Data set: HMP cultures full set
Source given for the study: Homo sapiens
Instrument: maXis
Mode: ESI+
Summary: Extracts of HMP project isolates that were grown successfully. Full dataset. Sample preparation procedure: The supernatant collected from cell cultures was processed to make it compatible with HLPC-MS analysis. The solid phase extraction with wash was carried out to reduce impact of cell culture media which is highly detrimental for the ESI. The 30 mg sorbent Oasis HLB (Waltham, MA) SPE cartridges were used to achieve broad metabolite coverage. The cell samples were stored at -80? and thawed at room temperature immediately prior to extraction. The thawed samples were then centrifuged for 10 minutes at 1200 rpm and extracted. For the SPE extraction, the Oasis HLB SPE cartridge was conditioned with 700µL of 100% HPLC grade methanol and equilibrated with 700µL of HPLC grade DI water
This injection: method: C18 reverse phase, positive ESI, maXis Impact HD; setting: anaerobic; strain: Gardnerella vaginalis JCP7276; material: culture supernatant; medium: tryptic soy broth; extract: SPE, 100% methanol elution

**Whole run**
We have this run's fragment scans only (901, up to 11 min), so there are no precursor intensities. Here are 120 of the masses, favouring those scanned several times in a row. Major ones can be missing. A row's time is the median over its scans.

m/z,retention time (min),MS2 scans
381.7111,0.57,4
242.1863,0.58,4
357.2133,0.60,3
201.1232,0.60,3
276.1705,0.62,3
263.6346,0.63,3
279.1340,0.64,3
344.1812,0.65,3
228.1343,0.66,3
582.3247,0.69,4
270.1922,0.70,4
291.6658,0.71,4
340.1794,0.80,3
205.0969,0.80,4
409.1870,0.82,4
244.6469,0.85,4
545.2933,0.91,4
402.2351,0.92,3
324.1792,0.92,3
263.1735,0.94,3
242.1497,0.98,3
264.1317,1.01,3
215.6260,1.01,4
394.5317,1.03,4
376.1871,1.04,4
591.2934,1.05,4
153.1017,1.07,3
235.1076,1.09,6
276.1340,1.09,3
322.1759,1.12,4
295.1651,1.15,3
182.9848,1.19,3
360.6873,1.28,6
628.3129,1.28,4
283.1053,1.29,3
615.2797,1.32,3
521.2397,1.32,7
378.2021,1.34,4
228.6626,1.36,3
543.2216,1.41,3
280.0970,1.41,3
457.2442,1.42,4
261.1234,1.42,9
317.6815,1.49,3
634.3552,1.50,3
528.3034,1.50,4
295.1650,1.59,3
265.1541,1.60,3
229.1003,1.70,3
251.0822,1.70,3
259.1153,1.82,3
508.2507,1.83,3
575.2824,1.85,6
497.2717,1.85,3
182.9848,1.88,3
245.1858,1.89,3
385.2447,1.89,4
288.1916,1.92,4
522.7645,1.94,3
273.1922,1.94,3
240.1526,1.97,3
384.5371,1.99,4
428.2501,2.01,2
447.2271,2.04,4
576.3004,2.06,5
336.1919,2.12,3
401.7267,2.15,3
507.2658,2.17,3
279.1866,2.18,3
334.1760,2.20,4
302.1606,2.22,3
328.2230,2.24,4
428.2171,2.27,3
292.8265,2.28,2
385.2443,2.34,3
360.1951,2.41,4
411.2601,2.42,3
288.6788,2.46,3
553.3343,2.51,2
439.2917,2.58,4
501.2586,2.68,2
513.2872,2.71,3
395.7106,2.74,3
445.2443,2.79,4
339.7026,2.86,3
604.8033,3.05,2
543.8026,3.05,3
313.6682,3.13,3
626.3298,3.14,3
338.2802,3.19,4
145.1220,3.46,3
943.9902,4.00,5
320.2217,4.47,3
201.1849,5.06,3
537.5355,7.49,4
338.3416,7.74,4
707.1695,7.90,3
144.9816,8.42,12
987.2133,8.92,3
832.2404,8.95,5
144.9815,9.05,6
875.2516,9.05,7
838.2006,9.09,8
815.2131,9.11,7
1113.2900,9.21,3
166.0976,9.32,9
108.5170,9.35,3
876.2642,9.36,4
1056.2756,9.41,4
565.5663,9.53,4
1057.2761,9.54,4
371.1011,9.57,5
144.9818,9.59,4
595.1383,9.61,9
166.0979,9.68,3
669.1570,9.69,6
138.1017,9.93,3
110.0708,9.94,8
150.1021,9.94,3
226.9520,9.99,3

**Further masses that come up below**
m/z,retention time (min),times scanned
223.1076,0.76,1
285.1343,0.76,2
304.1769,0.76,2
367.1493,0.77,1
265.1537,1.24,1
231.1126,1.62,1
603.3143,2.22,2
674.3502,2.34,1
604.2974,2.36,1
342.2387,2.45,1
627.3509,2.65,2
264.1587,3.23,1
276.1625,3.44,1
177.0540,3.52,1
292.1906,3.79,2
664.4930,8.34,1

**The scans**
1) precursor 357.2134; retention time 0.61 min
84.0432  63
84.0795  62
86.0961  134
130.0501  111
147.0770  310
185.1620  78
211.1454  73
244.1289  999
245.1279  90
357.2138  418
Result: Tentatively Ile-Pro-Gln, CCC(C)C(N)C(=O)N1CCCC1C(=O)NC(CCC(N)=O)C(=O)O or a related isomer (C16H28N4O5, [M+H]+).
Possible structures for C16H28N4O5 [M+H]+ (probability): Ile-Pro-Gln, CCC(C)C(N)C(=O)N1CCCC1C(=O)NC(CCC(N)=O)C(=O)O, p=0.38; Leu-Pro-Gln, CC(C)CC(N)C(=O)N1CCCC1C(=O)NC(CCC(N)=O)C(=O)O, p=0.20; something else, p=0.42
Assigned peaks: 84.0432 C4H6NO+; 84.0795 C5H10N+; 86.0961 C5H12N+; 130.0501 C5H8NO3+; 147.0770 C5H11N2O3+; 244.1289 C10H18N3O4+; 245.1279 C14H17N2O2+; 357.2138 C16H29N4O5+ precursor

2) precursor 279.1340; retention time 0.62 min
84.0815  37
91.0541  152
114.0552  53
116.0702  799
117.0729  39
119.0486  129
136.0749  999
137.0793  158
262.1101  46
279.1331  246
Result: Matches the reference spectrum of tyrosyl-proline. Formula C14H18N2O4, ion [M+H]+, structure NC(Cc1ccc(O)cc1)C(=O)N1CCCC1C(=O)O.
Assigned peaks: 84.0815 C5H10N+; 91.0541 C7H7+ benzyl/tropylium; 114.0552 C5H8NO2+ from *N1CCCC1C(=O)O; 116.0702 C5H10NO2+ from *N1CCCC1C(=O)O; 119.0486 C8H7O+; 136.0749 C8H10NO+ tyrosine immonium; 279.1331 C14H19N2O4+ precursor

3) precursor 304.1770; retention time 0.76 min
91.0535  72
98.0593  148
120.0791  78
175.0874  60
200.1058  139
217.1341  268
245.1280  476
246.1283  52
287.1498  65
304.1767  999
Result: [M+H]+ of C15H21N5O2; probably N=C(N)NCCCC1NC(=O)C(Cc2ccccc2)NC1=O or a near isomer.
Assigned peaks: 91.0535 C7H7+; 98.0593 C5H8NO+; 175.0874 C10H11N2O+; 200.1058 C13H14NO+; 217.1341 C13H17N2O+ loss of C2H5N3O; 245.1280 C14H17N2O2+ loss of CH5N3; 287.1498 C15H19N4O2+ loss of NH3; 304.1767 C15H22N5O2+ precursor

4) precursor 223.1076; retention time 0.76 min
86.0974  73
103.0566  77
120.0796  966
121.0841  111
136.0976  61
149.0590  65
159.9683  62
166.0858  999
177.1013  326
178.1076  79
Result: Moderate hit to Glycyl-L-phenylalanine, NCC(=O)NC(Cc1ccccc1)C(=O)O; C11H14N2O3 as [M+H]+. The formula is firmer than the structure.
Assigned peaks: 120.0796 C8H10N+; 149.0590 C9H9O2+ loss of C2H6N2O; 166.0858 C9H12NO2+ loss of C2H3NO; 177.1013 C10H13N2O+ loss of CH2O2

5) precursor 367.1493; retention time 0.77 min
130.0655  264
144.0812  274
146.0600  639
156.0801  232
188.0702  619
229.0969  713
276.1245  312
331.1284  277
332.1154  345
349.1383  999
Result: [M+H]+ of C17H22N2O7; probably 1-beta-D-Glucopyranosyl-L-tryptophan, NC(Cc1cn(C2OC(CO)C(O)C(O)C2O)c2ccccc12)C(=O)O or a near isomer.
Assigned peaks: 130.0655 C9H8N+; 144.0812 C10H10N+; 146.0600 C9H8NO+; 156.0801 C11H10N+; 188.0702 C11H10NO2+; 229.0969 C13H13N2O2+; 331.1284 C17H19N2O5+ loss of 2 H2O; 349.1383 C17H21N2O6+ loss of H2O

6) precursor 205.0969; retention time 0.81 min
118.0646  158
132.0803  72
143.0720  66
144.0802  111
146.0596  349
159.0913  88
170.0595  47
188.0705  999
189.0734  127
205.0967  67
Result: C11H12N2O2, seen as [M+H]+. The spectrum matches Tryptophan, C(N)(Cc1c[nH]c2ccccc12)C(=O)O (MSI level 2). Ambiguous: O=C(O)CNCc1c[nH]c2ccccc12 fits too.
Assigned peaks: 118.0646 C8H8N+ loss of C3H5NO2; 132.0803 C9H10N+ loss of C2H3NO2; 144.0802 C10H10N+ loss of CH3NO2; 146.0596 C9H8NO+ loss of C2H5NO; 159.0913 C10H11N2+ loss of CH2O2; 170.0595 C11H8NO+ loss of H2O + NH3; 188.0705 C11H10NO2+ loss of NH3; 205.0967 C11H13N2O2+ precursor

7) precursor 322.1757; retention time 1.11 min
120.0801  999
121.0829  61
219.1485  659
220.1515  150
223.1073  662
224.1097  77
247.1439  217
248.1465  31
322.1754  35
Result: [M+H]+ of C16H23N3O4; probably Val-Phe-Gly, CC(C)C(N)C(=O)NC(Cc1ccccc1)C(=O)NCC(=O)O or a near isomer.
Assigned peaks: 120.0801 C8H10N+; 219.1485 C13H19N2O+; 223.1073 C11H15N2O3+ loss of C5H9NO; 247.1439 C14H19N2O2+ loss of C2H5NO2; 322.1754 C16H24N3O4+ precursor

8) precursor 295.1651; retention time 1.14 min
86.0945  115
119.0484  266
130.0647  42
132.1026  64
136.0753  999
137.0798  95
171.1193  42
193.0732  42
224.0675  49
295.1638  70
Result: Tentative: H-Tyr-Ile-OH (C15H22N2O4, [M+H]+), CCC(C)C(NC(=O)C(N)Cc1ccc(O)cc1)C(=O)O, or a close isomer. Ambiguous: H-Tyr-Leu-OH (CC(C)CC(NC(=O)C(N)Cc1ccc(O)cc1)C(=O)O) fits too.
Assigned peaks: 119.0484 C8H7O+; 132.1026 C6H14NO2+; 136.0753 C8H10NO+; 295.1638 C15H23N2O4+ precursor

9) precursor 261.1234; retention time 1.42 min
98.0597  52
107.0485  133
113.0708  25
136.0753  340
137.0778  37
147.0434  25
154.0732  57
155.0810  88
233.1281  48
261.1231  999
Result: [M+H]+ of C14H16N2O3. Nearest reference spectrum cyclo(tyrosyl-prolyl), O=C1C(Cc2ccc(O)cc2)N=C(O)C2CCCN12; the fit is partial, so an isomer is as likely.
Assigned peaks: 98.0597 C5H8NO+; 107.0485 C7H7O+; 113.0708 C5H9N2O+; 136.0753 C8H10NO+; 147.0434 C9H7O2+; 154.0732 C7H10N2O2+•; 155.0810 C7H11N2O2+; 233.1281 C13H17N2O2+ loss of CO; 261.1231 C14H17N2O3+ precursor

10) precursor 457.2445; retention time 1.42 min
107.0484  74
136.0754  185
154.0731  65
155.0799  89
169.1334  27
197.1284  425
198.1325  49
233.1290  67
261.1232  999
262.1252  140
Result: Tentatively Mabetailiamide, CC(C)C1NC(=O)C2CCCN2C(=O)C(Cc2ccc(O)cc2)NC(=O)C2CCCN2C1=O or a related isomer (C24H32N4O5, [M+H]+).
Assigned peaks: 107.0484 C7H7O+; 136.0754 C8H10NO+; 155.0799 C7H11N2O2+; 197.1284 C10H17N2O2+; 233.1290 C13H17N2O2+; 261.1232 C14H17N2O3+

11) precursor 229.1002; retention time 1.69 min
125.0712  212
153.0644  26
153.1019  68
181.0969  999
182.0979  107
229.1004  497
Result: Tentatively cyclo(methionylpropyl), CSCCC1NC(=O)C2CCCN2C1=O or a related isomer (C10H16N2O2S, [M+H]+).
Assigned peaks: 125.0712 C6H9N2O+; 153.1019 C8H13N2O+ loss of C2H4OS; 181.0969 C9H13N2O2+ loss of CH4S; 229.1004 C10H17N2O2S+ precursor

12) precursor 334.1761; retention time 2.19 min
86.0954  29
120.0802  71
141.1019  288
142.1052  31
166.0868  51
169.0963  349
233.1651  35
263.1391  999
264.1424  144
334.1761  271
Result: [M+H]+ of C17H23N3O4; probably Ala-Pro-Phe, CC(N)C(=O)N1CCCC1C(=O)NC(Cc1ccccc1)C(=O)O or a near isomer.
Assigned peaks: 120.0802 C8H10N+; 141.1019 C7H13N2O+; 166.0868 C9H12NO2+; 169.0963 C8H13N2O2+; 263.1391 C14H19N2O3+ loss of C3H5NO; 334.1761 C17H24N3O4+ precursor

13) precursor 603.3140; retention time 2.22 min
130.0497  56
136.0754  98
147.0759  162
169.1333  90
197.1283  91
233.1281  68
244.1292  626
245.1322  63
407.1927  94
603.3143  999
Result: [M+H]+ of C29H42N6O8; probably CC(C)C(N)C(=O)N1CCCC1C(=O)NC(Cc1ccc(O)cc1)C(=O)N1CCCC1C(=O)NC(CCC(N)=O)C(=O)O or a near isomer.
Assigned peaks: 130.0497 C5H8NO3+; 136.0754 C8H10NO+; 147.0759 C5H11N2O3+; 169.1333 C9H17N2O+; 197.1283 C10H17N2O2+; 233.1281 C13H17N2O2+; 244.1292 C10H18N3O4+; 603.3143 C29H43N6O8+ precursor

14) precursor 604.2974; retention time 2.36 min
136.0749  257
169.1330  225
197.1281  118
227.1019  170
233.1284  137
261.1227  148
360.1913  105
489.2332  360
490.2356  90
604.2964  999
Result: [M+H]+ of C29H41N5O9; probably beta-casochemotide-1, CC(C)C(NC(=O)C1CCCN1C(=O)C(N)Cc1ccc(O)cc1)C(=O)NC(CCC(=O)O)C(=O)N1CCCC1C(=O)O or a near isomer.
Assigned peaks: 136.0749 C8H10NO+; 169.1330 C9H17N2O+; 197.1281 C10H17N2O2+; 227.1019 C10H15N2O4+; 233.1284 C13H17N2O2+; 261.1227 C14H17N2O3+; 360.1913 C19H26N3O4+; 489.2332 C24H33N4O7+; 604.2964 C29H42N5O9+ precursor

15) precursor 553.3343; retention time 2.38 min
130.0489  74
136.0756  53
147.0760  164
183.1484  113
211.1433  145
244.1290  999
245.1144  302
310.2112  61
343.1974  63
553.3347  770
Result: Tentatively CC(C)CC(N)C(=O)N1CCCC1C(=O)NC(C(=O)N1CCCC1C(=O)NC(CCC(N)=O)C(=O)O)C(C)C or a related isomer (C26H44N6O7, [M+H]+).
Assigned peaks: 130.0489 C5H8NO3+; 136.0756 C8H10NO+; 147.0760 C5H11N2O3+; 183.1484 C10H19N2O+; 211.1433 C11H19N2O2+; 244.1290 C10H18N3O4+; 310.2112 C16H28N3O3+; 343.1974 C15H27N4O5+; 553.3347 C26H45N6O7+ precursor

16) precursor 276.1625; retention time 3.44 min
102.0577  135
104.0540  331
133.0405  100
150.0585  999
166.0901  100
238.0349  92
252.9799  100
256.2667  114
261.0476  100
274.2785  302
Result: Tentatively Met-C8:0, CCCCCCCC(=O)NC(CCSC)C(=O)O (C13H25NO3S, [M+H]+). Class: Carboxylic acids and derivatives.
Possible structures for C13H25NO3S [M+H]+ (probability): Met-C8:0, CCCCCCCC(=O)NC(CCSC)C(=O)O, p=0.52; something else, p=0.48
Assigned peaks: 150.0585 C5H12NO2S+; 166.0901 C6H16NO2S+

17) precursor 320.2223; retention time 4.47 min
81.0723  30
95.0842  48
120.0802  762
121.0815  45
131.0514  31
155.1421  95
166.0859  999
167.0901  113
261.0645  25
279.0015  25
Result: Putatively Phe-C10:0 (C19H29NO3, [M+H]+): CCCCCCCCCC(=O)NC(Cc1ccccc1)C(=O)O Regioisomers cannot be ruled out by MS2.
Assigned peaks: 95.0842 C7H11+; 120.0802 C8H10N+ phenylalanine immonium; 155.1421 C10H19O+ from *C(=O)CCCCCCCCC; 166.0859 C9H12NO2+ from *NC(Cc1ccccc1)C(=O)O

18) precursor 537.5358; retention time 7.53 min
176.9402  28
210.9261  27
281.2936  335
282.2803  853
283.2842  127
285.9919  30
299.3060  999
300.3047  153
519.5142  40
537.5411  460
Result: Tentatively N-[2-(hexadecanoylamino)ethyl]hexadecanamide, CCCCCCCCCCCCCCCC(=O)NCCNC(=O)CCCCCCCCCCCCCCC or a related isomer (C34H68N2O2, [M+H]+).
Assigned peaks: 281.2936 C18H37N2+; 282.2803 C18H36NO+; 299.3060 C18H39N2O+

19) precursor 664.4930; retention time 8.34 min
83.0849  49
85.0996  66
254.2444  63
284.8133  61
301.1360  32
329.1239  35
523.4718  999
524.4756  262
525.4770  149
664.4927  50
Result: PE 30:0, C35H70NO8P, [M+H]+; phosphatidylethanolamine by its class-specific fragments.
Assigned peaks: 83.0849 C6H11+; 523.4718 C33H63O4+; 664.4927 C35H71NO8P+ precursor

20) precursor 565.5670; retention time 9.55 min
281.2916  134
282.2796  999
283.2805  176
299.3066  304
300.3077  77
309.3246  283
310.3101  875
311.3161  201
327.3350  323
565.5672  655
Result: [M+H]+ of C36H72N2O2; probably N-[2-(hexadecanoylamino)ethyl]octadecanamide, CCCCCCCCCCCCCCCCCC(=O)NCCNC(=O)CCCCCCCCCCCCCCC or a near isomer.
Assigned peaks: 282.2796 C18H36NO+; 299.3066 C18H39N2O+; 309.3246 C20H41N2+; 310.3101 C20H40NO+; 327.3350 C20H43N2O+; 565.5672 C36H73N2O2+ precursor

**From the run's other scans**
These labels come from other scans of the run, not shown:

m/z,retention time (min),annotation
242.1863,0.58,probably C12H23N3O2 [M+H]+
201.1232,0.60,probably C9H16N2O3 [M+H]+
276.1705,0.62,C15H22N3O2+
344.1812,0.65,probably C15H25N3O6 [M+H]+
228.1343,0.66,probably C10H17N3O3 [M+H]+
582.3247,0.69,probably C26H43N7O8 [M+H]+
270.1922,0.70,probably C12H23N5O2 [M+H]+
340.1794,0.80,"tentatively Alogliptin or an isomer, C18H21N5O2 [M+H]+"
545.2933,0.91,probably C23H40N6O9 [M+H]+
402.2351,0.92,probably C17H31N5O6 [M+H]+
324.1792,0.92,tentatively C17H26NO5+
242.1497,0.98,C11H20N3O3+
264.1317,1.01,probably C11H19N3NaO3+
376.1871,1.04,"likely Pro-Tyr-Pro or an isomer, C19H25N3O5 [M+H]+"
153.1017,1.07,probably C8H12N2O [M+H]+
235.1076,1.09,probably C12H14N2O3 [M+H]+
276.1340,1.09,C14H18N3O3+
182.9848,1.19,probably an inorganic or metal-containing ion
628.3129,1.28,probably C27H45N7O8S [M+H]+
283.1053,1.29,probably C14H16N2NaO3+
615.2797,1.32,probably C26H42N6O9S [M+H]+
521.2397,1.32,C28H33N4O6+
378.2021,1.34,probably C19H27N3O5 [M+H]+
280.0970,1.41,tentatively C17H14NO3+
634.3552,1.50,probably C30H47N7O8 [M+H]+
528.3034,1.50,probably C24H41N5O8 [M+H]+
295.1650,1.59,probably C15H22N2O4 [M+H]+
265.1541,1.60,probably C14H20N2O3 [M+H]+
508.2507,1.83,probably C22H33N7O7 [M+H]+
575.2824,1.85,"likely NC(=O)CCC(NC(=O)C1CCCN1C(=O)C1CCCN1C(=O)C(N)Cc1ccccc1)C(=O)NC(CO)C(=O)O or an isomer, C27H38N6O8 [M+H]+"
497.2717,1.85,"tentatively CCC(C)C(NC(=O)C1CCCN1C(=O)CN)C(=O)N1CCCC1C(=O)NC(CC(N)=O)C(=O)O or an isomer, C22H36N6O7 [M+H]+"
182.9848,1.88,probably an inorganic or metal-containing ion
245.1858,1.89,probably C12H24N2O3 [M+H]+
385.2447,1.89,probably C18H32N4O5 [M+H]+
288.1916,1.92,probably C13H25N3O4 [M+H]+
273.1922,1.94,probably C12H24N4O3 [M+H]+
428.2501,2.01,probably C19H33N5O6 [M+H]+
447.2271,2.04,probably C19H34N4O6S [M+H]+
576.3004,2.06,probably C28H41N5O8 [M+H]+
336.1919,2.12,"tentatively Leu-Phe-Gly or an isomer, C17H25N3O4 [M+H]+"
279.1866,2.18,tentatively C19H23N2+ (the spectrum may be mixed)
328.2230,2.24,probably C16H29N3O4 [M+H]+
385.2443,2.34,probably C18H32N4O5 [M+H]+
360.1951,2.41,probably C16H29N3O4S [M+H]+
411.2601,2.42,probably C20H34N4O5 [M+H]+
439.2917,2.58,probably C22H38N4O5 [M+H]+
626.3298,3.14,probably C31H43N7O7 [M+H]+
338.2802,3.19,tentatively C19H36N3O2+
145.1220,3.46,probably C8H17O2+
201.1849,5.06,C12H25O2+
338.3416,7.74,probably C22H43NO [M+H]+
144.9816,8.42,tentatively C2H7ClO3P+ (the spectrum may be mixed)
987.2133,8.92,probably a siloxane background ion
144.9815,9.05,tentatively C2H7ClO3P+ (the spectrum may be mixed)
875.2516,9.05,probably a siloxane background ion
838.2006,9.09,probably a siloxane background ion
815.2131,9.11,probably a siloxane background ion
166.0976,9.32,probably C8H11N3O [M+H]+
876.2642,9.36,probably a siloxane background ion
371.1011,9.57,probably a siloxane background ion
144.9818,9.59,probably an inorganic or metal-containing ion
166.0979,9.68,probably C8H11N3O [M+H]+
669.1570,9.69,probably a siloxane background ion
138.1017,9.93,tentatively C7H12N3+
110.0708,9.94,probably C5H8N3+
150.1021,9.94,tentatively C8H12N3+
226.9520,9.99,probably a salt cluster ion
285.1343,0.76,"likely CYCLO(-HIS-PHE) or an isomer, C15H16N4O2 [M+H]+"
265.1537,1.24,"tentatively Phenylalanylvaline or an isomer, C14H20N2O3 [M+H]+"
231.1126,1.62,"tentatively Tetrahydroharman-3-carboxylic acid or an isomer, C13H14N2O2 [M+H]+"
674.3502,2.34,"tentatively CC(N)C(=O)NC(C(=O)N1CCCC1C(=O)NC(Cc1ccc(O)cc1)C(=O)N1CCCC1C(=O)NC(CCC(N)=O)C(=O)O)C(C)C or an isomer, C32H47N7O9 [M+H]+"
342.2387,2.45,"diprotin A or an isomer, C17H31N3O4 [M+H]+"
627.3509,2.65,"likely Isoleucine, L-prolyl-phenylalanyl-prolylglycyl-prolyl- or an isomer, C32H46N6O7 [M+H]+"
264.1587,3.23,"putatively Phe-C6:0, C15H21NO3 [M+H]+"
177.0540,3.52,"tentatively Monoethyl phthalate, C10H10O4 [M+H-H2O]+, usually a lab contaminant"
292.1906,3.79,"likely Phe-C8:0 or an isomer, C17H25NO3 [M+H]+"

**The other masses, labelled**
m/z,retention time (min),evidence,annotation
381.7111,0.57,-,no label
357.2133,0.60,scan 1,"tentatively Ile-Pro-Gln or an isomer, C16H28N4O5 [M+H]+"
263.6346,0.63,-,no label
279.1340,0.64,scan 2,"putatively tyrosyl-proline, C14H18N2O4 [M+H]+"
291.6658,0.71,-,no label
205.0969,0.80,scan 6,"putatively Tryptophan or an isomer, C11H12N2O2 [M+H]+"
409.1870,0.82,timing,probably [2M+H]+ of the molecule that gives 205.0969 (putatively Tryptophan or an isomer)
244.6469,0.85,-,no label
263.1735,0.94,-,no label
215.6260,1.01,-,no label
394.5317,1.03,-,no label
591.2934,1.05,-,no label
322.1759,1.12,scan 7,"likely Val-Phe-Gly or an isomer, C16H23N3O4 [M+H]+"
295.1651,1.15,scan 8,"tentatively H-Tyr-Ile-OH or an isomer, C15H22N2O4 [M+H]+"
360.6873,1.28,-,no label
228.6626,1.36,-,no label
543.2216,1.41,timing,probably [2M+Na]+ of the molecule that gives 261.1234 (tentatively cyclo(tyrosyl-prolyl) or an isomer)
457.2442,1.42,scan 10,"tentatively Mabetailiamide or an isomer, C24H32N4O5 [M+H]+"
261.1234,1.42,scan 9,"tentatively cyclo(tyrosyl-prolyl) or an isomer, C14H16N2O3 [M+H]+"
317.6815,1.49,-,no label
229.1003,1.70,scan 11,"tentatively cyclo(methionylpropyl) or an isomer, C10H16N2O2S [M+H]+"
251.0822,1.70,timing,probably [M+Na]+ of the molecule that gives 229.1003 (tentatively cyclo(methionylpropyl) or an isomer)
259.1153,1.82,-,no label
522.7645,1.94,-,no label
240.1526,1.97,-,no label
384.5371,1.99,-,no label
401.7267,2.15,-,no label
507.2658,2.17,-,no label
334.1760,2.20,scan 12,"likely Ala-Pro-Phe or an isomer, C17H23N3O4 [M+H]+"
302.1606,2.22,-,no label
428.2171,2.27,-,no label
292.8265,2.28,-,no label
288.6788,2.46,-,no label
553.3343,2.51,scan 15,"tentatively CC(C)CC(N)C(=O)N1CCCC1C(=O)NC(C(=O)N1CCCC1C(=O)NC(CCC(N)=O)C(=O)O)C(C)C or an isomer, C26H44N6O7 [M+H]+"
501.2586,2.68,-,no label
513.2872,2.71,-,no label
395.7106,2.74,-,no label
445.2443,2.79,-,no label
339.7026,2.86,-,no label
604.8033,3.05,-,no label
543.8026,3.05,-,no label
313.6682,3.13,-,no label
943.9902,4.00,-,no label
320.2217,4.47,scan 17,"putatively Phe-C10:0, C19H29NO3 [M+H]+"
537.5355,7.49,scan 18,"tentatively N-[2-(hexadecanoylamino)ethyl]hexadecanamide or an isomer, C34H68N2O2 [M+H]+, usually a lab contaminant"
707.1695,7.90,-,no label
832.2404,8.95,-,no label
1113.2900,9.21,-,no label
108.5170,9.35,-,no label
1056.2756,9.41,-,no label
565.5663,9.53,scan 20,"likely N-[2-(hexadecanoylamino)ethyl]octadecanamide or an isomer, C36H72N2O2 [M+H]+, usually a lab contaminant"
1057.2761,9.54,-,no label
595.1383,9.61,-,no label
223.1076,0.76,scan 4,"tentatively Glycyl-L-phenylalanine or an isomer, C11H14N2O3 [M+H]+"
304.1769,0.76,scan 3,"likely N=C(N)NCCCC1NC(=O)C(Cc2ccccc2)NC1=O or an isomer, C15H21N5O2 [M+H]+"
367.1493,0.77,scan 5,"likely 1-beta-D-Glucopyranosyl-L-tryptophan or an isomer, C17H22N2O7 [M+H]+"
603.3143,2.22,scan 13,"likely CC(C)C(N)C(=O)N1CCCC1C(=O)NC(Cc1ccc(O)cc1)C(=O)N1CCCC1C(=O)NC(CCC(N)=O)C(=O)O or an isomer, C29H42N6O8 [M+H]+"
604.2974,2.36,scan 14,"likely beta-casochemotide-1 or an isomer, C29H41N5O9 [M+H]+"
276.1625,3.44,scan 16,"tentatively Met-C8:0, C13H25NO3S [M+H]+"
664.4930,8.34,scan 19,"PE 30:0, C35H70NO8P [M+H]+"

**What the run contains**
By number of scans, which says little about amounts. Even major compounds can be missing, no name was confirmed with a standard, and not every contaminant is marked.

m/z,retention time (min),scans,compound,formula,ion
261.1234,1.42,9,tentatively cyclo(tyrosyl-prolyl) or an isomer,C14H16N2O3,[M+H]+
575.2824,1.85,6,likely NC(=O)CCC(NC(=O)C1CCCN1C(=O)C1CCCN1C(=O)C(N)Cc1ccccc1)C(=O)NC(CO)C(=O)O or an isomer,C27H38N6O8,[M+H]+
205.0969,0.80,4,putatively Tryptophan or an isomer,C11H12N2O2,[M+H]+
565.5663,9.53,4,"likely N-[2-(hexadecanoylamino)ethyl]octadecanamide or an isomer, usually a lab contaminant",C36H72N2O2,[M+H]+
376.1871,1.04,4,likely Pro-Tyr-Pro or an isomer,C19H25N3O5,[M+H]+
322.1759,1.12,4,likely Val-Phe-Gly or an isomer,C16H23N3O4,[M+H]+
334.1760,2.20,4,likely Ala-Pro-Phe or an isomer,C17H23N3O4,[M+H]+
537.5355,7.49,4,"tentatively N-[2-(hexadecanoylamino)ethyl]hexadecanamide or an isomer, usually a lab contaminant",C34H68N2O2,[M+H]+
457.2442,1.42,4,tentatively Mabetailiamide or an isomer,C24H32N4O5,[M+H]+
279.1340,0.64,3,putatively tyrosyl-proline,C14H18N2O4,[M+H]+
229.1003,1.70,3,tentatively cyclo(methionylpropyl) or an isomer,C10H16N2O2S,[M+H]+
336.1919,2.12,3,tentatively Leu-Phe-Gly or an isomer,C17H25N3O4,[M+H]+
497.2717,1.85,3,tentatively CCC(C)C(NC(=O)C1CCCN1C(=O)CN)C(=O)N1CCCC1C(=O)NC(CC(N)=O)C(=O)O or an isomer,C22H36N6O7,[M+H]+
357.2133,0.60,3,tentatively Ile-Pro-Gln or an isomer,C16H28N4O5,[M+H]+
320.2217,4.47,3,putatively Phe-C10:0,C19H29NO3,[M+H]+
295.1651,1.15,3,tentatively H-Tyr-Ile-OH or an isomer,C15H22N2O4,[M+H]+
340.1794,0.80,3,tentatively Alogliptin or an isomer,C18H21N5O2,[M+H]+
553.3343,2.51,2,tentatively CC(C)CC(N)C(=O)N1CCCC1C(=O)NC(C(=O)N1CCCC1C(=O)NC(CCC(N)=O)C(=O)O)C(C)C or an isomer,C26H44N6O7,[M+H]+
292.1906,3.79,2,likely Phe-C8:0 or an isomer,C17H25NO3,[M+H]+
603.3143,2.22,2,likely CC(C)C(N)C(=O)N1CCCC1C(=O)NC(Cc1ccc(O)cc1)C(=O)N1CCCC1C(=O)NC(CCC(N)=O)C(=O)O or an isomer,C29H42N6O8,[M+H]+
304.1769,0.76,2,likely N=C(N)NCCCC1NC(=O)C(Cc2ccccc2)NC1=O or an isomer,C15H21N5O2,[M+H]+
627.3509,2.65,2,"likely Isoleucine, L-prolyl-phenylalanyl-prolylglycyl-prolyl- or an isomer",C32H46N6O7,[M+H]+
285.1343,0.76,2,likely CYCLO(-HIS-PHE) or an isomer,C15H16N4O2,[M+H]+
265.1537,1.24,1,tentatively Phenylalanylvaline or an isomer,C14H20N2O3,[M+H]+
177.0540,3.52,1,"tentatively Monoethyl phthalate, usually a lab contaminant",C10H10O4,[M+H-H2O]+
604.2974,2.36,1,likely beta-casochemotide-1 or an isomer,C29H41N5O9,[M+H]+
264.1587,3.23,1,putatively Phe-C6:0,C15H21NO3,[M+H]+
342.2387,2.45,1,diprotin A or an isomer,C17H31N3O4,[M+H]+
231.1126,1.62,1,tentatively Tetrahydroharman-3-carboxylic acid or an isomer,C13H14N2O2,[M+H]+
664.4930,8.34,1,PE 30:0,C35H70NO8P,[M+H]+
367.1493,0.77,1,likely 1-beta-D-Glucopyranosyl-L-tryptophan or an isomer,C17H22N2O7,[M+H]+
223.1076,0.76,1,tentatively Glycyl-L-phenylalanine or an isomer,C11H14N2O3,[M+H]+
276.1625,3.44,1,tentatively Met-C8:0,C13H25NO3S,[M+H]+
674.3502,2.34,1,tentatively CC(N)C(=O)NC(C(=O)N1CCCC1C(=O)NC(Cc1ccc(O)cc1)C(=O)N1CCCC1C(=O)NC(CCC(N)=O)C(=O)O)C(C)C or an isomer,C32H47N7O9,[M+H]+